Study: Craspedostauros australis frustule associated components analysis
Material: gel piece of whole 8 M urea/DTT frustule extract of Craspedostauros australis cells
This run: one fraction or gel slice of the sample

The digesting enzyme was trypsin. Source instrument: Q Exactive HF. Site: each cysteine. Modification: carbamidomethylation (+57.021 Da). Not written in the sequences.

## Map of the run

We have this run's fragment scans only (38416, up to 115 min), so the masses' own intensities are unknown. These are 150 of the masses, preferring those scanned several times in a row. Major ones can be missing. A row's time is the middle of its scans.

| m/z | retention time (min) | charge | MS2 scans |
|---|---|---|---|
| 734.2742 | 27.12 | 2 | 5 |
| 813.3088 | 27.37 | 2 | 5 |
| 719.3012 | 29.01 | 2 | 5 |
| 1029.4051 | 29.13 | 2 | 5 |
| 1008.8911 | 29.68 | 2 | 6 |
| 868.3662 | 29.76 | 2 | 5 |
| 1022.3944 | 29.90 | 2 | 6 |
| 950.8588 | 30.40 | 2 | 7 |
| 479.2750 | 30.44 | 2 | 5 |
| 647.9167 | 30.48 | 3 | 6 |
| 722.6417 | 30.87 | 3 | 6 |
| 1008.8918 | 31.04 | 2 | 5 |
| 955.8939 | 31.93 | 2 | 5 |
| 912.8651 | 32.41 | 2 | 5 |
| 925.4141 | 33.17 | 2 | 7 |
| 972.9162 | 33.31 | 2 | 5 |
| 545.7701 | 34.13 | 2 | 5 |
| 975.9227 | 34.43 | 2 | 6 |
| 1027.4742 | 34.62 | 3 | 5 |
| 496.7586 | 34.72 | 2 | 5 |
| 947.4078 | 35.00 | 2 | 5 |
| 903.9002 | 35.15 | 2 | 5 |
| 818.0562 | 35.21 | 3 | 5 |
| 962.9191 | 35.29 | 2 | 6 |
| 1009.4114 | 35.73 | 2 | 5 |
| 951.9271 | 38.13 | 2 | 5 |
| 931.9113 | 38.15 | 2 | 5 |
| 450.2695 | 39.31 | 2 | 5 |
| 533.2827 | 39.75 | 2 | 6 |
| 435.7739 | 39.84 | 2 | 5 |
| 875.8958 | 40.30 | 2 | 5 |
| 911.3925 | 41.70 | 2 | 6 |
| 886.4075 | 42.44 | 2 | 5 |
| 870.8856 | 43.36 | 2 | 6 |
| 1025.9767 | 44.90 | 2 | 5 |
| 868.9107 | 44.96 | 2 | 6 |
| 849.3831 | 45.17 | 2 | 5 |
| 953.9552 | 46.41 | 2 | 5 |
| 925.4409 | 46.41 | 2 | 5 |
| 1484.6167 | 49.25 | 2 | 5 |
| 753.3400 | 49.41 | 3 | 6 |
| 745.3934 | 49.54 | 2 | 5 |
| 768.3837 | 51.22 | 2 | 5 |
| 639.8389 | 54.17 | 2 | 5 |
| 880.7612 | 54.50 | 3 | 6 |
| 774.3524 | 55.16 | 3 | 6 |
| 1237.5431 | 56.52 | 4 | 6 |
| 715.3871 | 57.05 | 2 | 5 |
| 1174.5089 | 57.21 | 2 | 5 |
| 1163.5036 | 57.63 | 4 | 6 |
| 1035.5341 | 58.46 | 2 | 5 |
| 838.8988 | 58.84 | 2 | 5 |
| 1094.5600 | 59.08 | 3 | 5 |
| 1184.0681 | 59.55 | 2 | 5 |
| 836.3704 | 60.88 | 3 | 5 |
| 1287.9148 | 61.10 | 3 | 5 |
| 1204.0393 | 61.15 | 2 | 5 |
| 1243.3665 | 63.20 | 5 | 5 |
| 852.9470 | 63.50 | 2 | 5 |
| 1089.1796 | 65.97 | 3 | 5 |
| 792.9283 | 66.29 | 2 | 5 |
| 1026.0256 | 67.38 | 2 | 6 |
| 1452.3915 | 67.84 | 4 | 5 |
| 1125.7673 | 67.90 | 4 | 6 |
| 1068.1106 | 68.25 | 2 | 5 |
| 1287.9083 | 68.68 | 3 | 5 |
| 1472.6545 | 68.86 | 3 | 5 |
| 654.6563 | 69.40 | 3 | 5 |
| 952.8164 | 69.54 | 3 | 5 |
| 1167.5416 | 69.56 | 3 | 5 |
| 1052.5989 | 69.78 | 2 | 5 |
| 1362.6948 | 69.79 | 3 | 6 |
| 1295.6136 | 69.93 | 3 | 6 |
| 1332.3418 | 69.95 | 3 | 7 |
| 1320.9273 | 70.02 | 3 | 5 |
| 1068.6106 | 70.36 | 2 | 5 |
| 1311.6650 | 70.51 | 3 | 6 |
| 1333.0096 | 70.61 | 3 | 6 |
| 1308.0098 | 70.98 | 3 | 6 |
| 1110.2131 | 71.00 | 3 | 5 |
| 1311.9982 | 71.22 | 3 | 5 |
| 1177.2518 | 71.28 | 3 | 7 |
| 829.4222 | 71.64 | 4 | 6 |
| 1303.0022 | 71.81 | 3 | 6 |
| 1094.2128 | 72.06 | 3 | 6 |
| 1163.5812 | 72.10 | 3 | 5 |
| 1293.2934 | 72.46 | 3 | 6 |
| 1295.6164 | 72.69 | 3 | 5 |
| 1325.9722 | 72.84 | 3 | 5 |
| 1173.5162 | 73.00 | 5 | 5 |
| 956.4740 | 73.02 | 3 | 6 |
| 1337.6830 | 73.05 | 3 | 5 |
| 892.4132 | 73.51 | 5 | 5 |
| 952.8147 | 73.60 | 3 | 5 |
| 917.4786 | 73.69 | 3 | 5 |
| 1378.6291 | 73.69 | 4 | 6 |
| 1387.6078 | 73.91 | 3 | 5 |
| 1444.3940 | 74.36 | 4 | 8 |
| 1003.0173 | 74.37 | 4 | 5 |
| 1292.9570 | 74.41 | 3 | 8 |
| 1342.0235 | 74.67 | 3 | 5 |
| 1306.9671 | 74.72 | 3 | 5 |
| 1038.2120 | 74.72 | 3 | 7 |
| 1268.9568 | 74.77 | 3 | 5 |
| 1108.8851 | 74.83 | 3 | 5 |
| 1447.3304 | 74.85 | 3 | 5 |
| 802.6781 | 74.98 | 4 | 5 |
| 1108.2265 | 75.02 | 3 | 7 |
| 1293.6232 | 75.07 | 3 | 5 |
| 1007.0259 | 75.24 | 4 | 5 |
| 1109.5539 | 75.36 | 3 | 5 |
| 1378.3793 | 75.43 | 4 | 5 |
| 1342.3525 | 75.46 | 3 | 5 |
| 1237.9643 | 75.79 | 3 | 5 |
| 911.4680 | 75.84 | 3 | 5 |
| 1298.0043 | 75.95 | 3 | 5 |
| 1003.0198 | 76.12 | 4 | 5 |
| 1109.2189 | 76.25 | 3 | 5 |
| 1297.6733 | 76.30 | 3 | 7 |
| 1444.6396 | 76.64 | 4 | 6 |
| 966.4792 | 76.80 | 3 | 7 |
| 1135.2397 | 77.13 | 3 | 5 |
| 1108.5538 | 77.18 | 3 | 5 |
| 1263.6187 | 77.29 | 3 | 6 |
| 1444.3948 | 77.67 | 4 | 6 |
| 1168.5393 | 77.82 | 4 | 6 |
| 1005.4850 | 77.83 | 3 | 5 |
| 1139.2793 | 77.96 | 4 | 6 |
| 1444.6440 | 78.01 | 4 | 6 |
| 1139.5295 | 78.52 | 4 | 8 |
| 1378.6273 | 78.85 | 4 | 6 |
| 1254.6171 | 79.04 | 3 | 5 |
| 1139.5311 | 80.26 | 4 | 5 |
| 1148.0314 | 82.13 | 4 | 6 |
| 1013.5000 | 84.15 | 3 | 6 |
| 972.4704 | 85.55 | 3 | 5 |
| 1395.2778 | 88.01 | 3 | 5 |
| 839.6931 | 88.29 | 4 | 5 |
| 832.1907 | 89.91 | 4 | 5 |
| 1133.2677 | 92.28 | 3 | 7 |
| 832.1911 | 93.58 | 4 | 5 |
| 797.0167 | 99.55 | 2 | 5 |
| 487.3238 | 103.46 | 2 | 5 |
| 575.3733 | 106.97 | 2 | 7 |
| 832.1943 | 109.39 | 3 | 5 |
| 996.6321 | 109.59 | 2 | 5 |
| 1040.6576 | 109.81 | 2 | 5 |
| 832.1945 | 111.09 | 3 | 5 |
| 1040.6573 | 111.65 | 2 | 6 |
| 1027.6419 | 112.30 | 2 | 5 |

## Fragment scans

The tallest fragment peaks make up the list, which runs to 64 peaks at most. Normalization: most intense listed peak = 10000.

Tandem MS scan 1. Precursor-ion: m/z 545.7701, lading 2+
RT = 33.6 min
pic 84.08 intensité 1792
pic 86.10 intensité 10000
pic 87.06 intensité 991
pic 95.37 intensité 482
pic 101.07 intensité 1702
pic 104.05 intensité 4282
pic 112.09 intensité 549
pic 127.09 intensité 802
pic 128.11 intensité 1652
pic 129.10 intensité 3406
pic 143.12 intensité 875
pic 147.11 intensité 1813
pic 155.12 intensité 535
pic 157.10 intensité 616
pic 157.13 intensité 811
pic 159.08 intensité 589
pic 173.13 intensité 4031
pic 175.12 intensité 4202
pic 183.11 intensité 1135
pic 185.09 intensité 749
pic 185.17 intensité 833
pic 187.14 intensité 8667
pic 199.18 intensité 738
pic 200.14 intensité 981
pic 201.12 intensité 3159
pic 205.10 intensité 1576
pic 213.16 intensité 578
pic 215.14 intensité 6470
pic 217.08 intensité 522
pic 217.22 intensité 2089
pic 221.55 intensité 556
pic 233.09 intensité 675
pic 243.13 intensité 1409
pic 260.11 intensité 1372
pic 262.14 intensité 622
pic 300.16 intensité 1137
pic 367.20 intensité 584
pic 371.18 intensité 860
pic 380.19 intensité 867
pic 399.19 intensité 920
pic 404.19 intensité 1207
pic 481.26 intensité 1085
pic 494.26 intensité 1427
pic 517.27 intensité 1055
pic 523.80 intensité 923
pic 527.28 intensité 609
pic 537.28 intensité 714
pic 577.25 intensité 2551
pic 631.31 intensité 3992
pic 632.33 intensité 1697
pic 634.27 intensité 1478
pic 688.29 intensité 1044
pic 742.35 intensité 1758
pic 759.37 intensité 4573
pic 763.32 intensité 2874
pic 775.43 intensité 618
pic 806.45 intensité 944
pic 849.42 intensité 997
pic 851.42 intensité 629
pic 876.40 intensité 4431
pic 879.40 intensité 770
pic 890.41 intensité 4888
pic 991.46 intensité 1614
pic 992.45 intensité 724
Peak assignments: 86.10 immonium L/I, 87.06 immonium N, 101.07 immonium Q, 104.05 immonium M, 112.09 immonium R-NH3, 173.13 a2+, 175.12 y1+, 183.11 b2-H2O+, 201.12 b2+, 205.10 int. TM-CO, 233.09 int. TM, 260.11 int. MQ, 371.18 y6-H2O++, 380.19 y6++, 404.19 y3+, 517.27 y4+, 631.31 y5+, 742.35 y6-NH3+, 759.37 y6+, 890.41 y7+, 991.46 y8+
Sequence: VTMQNLNDR
ID confidence: confident

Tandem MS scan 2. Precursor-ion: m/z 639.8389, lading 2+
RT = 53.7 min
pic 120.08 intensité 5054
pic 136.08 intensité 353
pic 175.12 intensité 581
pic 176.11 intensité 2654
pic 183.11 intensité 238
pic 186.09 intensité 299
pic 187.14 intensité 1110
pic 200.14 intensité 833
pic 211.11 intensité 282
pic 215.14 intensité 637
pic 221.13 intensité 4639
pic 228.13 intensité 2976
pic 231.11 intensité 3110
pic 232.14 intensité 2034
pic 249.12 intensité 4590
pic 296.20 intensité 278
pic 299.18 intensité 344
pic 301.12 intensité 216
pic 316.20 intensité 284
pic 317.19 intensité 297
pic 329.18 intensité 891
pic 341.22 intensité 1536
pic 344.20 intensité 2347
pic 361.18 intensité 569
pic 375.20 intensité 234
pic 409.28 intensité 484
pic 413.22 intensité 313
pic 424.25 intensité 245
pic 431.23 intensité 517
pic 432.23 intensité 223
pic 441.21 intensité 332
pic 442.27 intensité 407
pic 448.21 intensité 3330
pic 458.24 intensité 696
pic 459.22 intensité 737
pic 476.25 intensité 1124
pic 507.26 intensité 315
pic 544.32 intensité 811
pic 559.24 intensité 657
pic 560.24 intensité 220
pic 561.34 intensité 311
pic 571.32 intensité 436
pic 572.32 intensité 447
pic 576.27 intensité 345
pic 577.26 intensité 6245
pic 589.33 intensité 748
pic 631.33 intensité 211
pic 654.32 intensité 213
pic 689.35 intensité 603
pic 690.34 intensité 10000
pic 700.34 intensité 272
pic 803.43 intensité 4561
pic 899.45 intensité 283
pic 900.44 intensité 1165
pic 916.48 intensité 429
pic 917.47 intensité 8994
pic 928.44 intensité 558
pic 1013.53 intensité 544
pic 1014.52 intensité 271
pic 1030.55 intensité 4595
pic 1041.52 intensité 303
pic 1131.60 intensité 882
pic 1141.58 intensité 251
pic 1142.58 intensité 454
Peak assignments: 120.08 immonium F, 175.12 y1+, 187.14 int. TI-CO, 200.14 int. IN-CO, 215.14 int. TI, 221.13 a2+, 228.13 int. IN, 231.11 b2-H2O+, 232.14 y2+, 249.12 b2+, 329.18 int. TIN, 341.22 int. INL, 344.20 b3-H2O+, 361.18 y3+, 442.27 int. TINL, 448.21 y4+, 458.24 b4-H2O+, 459.22 b4-NH3+, 476.25 b4+, 507.26 y9-NH3++, 559.24 y5-H2O+, 561.34 a5+, 571.32 b5-H2O+, 577.26 y5+, 589.33 b5+, 631.33 parent-NH3++, 690.34 y6+, 803.43 y7+, 899.45 y8-H2O+, 900.44 y8-NH3+, 917.47 y8+, 1013.53 y9-NH3+, 1030.55 y9+, 1131.60 y10+
Sequence: FTINLLESQ[+0.9840]GR
ID confidence: confident

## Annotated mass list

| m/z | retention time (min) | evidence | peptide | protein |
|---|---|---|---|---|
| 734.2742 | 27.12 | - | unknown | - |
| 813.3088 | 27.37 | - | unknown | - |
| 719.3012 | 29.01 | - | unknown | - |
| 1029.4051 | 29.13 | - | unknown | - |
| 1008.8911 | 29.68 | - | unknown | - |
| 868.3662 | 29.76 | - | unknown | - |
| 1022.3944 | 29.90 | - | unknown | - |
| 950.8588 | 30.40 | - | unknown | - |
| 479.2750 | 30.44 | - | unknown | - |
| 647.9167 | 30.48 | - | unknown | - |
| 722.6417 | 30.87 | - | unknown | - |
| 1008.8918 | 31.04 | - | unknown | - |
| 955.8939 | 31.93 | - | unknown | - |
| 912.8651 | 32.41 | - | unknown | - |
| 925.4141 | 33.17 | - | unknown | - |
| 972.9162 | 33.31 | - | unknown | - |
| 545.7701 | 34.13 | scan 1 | VTMQNLNDR | - |
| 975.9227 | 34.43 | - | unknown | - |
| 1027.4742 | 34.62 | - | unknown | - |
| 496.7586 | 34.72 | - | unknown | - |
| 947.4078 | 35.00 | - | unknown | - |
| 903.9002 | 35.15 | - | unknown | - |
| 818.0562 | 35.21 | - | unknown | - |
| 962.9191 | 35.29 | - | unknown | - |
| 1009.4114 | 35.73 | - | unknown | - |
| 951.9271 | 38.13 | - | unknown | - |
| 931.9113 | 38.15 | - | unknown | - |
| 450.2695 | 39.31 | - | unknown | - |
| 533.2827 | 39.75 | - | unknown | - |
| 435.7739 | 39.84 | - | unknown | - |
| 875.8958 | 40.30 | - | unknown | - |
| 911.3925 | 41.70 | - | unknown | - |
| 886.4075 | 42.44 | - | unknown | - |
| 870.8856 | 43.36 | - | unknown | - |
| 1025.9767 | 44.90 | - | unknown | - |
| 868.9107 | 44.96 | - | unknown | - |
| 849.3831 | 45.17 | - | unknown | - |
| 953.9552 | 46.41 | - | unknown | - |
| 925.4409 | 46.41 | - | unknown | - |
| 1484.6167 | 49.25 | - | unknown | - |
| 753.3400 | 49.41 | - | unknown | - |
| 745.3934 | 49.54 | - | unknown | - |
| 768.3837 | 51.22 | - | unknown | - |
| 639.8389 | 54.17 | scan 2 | FTINLLESQ[+0.9840]GR | DUF7467 domain-containing protein (A0A7R9WPN3) |
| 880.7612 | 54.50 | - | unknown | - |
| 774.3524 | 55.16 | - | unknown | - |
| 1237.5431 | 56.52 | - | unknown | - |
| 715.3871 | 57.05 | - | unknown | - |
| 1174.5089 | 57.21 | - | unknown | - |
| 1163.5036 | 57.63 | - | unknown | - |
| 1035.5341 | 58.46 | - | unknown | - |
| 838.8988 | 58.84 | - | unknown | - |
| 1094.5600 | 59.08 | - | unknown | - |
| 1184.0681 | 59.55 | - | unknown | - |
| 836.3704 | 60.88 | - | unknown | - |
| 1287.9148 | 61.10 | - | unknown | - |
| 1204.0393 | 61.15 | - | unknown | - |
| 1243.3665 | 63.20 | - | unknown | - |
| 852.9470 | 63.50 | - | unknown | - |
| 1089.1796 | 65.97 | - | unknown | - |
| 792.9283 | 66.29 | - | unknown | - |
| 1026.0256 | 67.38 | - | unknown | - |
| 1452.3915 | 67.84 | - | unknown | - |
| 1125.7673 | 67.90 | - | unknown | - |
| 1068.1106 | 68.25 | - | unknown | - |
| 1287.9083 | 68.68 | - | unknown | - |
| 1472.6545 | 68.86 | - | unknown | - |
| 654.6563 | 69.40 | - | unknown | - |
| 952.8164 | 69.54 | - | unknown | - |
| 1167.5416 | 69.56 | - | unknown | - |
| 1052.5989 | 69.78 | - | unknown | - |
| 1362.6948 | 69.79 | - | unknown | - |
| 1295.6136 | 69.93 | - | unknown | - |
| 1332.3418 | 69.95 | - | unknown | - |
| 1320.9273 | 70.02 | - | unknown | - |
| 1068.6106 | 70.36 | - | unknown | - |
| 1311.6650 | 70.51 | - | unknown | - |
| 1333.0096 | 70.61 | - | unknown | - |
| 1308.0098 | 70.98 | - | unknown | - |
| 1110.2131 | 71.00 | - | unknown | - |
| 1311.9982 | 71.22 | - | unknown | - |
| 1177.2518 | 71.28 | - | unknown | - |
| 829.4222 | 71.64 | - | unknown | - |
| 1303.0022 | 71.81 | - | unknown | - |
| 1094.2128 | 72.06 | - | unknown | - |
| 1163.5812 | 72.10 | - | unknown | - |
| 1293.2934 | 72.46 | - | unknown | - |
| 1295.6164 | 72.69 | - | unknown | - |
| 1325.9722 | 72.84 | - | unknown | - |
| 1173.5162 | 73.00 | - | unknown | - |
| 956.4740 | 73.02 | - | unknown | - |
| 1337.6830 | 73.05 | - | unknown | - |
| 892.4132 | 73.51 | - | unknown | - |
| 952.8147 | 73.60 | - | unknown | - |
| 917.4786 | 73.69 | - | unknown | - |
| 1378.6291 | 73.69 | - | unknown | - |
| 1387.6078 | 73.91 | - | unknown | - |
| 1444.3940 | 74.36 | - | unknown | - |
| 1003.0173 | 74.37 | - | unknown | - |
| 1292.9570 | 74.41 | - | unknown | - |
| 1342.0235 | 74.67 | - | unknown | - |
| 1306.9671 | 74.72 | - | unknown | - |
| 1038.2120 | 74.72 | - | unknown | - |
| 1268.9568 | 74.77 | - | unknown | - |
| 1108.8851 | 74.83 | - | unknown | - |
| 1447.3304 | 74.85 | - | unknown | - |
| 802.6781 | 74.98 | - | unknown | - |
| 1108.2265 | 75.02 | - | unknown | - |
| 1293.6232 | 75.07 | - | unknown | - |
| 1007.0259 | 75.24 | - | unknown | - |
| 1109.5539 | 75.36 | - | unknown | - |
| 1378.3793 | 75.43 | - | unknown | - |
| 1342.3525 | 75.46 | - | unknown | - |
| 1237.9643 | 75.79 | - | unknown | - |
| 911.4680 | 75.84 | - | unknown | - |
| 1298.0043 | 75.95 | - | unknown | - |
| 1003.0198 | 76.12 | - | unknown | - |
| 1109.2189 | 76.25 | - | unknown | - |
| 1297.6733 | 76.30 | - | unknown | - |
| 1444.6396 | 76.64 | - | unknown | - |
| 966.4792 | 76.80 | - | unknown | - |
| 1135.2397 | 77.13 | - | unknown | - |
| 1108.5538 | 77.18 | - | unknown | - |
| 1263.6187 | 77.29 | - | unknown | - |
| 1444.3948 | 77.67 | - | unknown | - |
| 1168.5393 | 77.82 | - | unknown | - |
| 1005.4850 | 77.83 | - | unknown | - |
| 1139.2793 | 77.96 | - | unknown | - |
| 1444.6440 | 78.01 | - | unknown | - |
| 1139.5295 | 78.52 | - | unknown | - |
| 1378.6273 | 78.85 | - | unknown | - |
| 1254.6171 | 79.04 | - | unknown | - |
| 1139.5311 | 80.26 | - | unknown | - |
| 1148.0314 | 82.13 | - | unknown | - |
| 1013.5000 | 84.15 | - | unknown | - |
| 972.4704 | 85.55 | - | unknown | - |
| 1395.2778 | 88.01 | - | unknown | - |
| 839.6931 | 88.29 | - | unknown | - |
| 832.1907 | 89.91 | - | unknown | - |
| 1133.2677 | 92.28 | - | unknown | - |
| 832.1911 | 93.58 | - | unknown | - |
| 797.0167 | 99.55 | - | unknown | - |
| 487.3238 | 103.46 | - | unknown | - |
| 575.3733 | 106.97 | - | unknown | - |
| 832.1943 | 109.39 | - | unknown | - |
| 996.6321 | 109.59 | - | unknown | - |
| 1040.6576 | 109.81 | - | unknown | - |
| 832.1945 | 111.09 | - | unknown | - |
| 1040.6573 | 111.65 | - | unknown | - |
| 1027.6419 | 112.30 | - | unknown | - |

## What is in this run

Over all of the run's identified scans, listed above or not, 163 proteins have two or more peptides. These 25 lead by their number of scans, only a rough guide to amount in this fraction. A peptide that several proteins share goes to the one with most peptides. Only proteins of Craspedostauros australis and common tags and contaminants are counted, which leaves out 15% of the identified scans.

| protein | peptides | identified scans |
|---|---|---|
| VWFD domain-containing protein (CAUS1442_LOCUS2812, A0A7R9WQ56) | 33 | 182 |
| Tubulin alpha chain (CAUS1442_LOCUS9479, A0A6T6GA52) | 24 | 61 |
| Protein translocase subunit SecA (CAUS1442_LOCUS10256, A0A7R9ZPN4) | 26 | 38 |
| Uncharacterized protein (CAUS1442_LOCUS6084, A0A7R9WU60) | 12 | 35 |
| GS catalytic domain-containing protein (CAUS1442_LOCUS2301, A0A7R9WNK5) | 14 | 29 |
| ABC transporter domain-containing protein (CAUS1442_LOCUS6979, A0A7R9ZNJ1) | 14 | 28 |
| Vesicle-fusing ATPase (CAUS1442_LOCUS7966, A0A7R9WX02) | 16 | 27 |
| Trypsin (P00761, Sus scrofa), a common contaminant | 8 | 26 |
| Uncharacterized protein (CAUS1442_LOCUS8362, A0A7R9WVT8) | 17 | 25 |
| Uncharacterized protein (CAUS1442_LOCUS9136, A0A7R9WXC2) | 8 | 24 |
| Clathrin heavy chain (CAUS1442_LOCUS6088, A0A7R9WU44) | 9 | 23 |
| Phosphoglycerate kinase (CAUS1442_LOCUS5237, A0A7R9ZL45) | 11 | 19 |
| Glyceraldehyde 3-phosphate dehydrogenase catalytic domain-containing protein (CAUS1442_LOCUS11041, A0A7R9ZP26) | 7 | 19 |
| ATP synthase subunit alpha (CAUS1442_LOCUS11707, A0A7R9X0Q5) | 12 | 18 |
| 40S ribosomal protein S4 (CAUS1442_LOCUS13121, A0A7R9ZR30) | 8 | 18 |
| Molecular chaperone DnaK (CAUS1442_LOCUS12874, A0A7S0F524) | 11 | 17 |
| protochlorophyllide reductase (CAUS1442_LOCUS6156, A0A7R9WSH0) | 12 | 16 |
| Clathrin heavy chain (CAUS1442_LOCUS6089, A0A7R9WSL0) | 7 | 16 |
| ATP synthase subunit beta (CAUS1442_LOCUS15484, A0A6T6I6U0) | 11 | 15 |
| UDP-glucose 6-dehydrogenase (CAUS1442_LOCUS13760, A0A7R9ZRQ9) | 11 | 15 |
| ABC transporter domain-containing protein (CAUS1442_LOCUS6980, A0A7R9WTB6) | 11 | 15 |
| Gfo/Idh/MocA-like oxidoreductase N-terminal domain-containing protein (CAUS1442_LOCUS9650, A0A7R9WW52) | 10 | 15 |
| threonine--tRNA ligase (CAUS1442_LOCUS12393, A0A7R9X172) | 11 | 14 |
| Uncharacterized protein (CAUS1442_LOCUS610, A0A7R9WMW6) | 4 | 14 |
| Glyceraldehyde 3-phosphate dehydrogenase NAD(P) binding domain-containing protein (CAUS1442_LOCUS11046, A0A7R9WYB6) | 9 | 13 |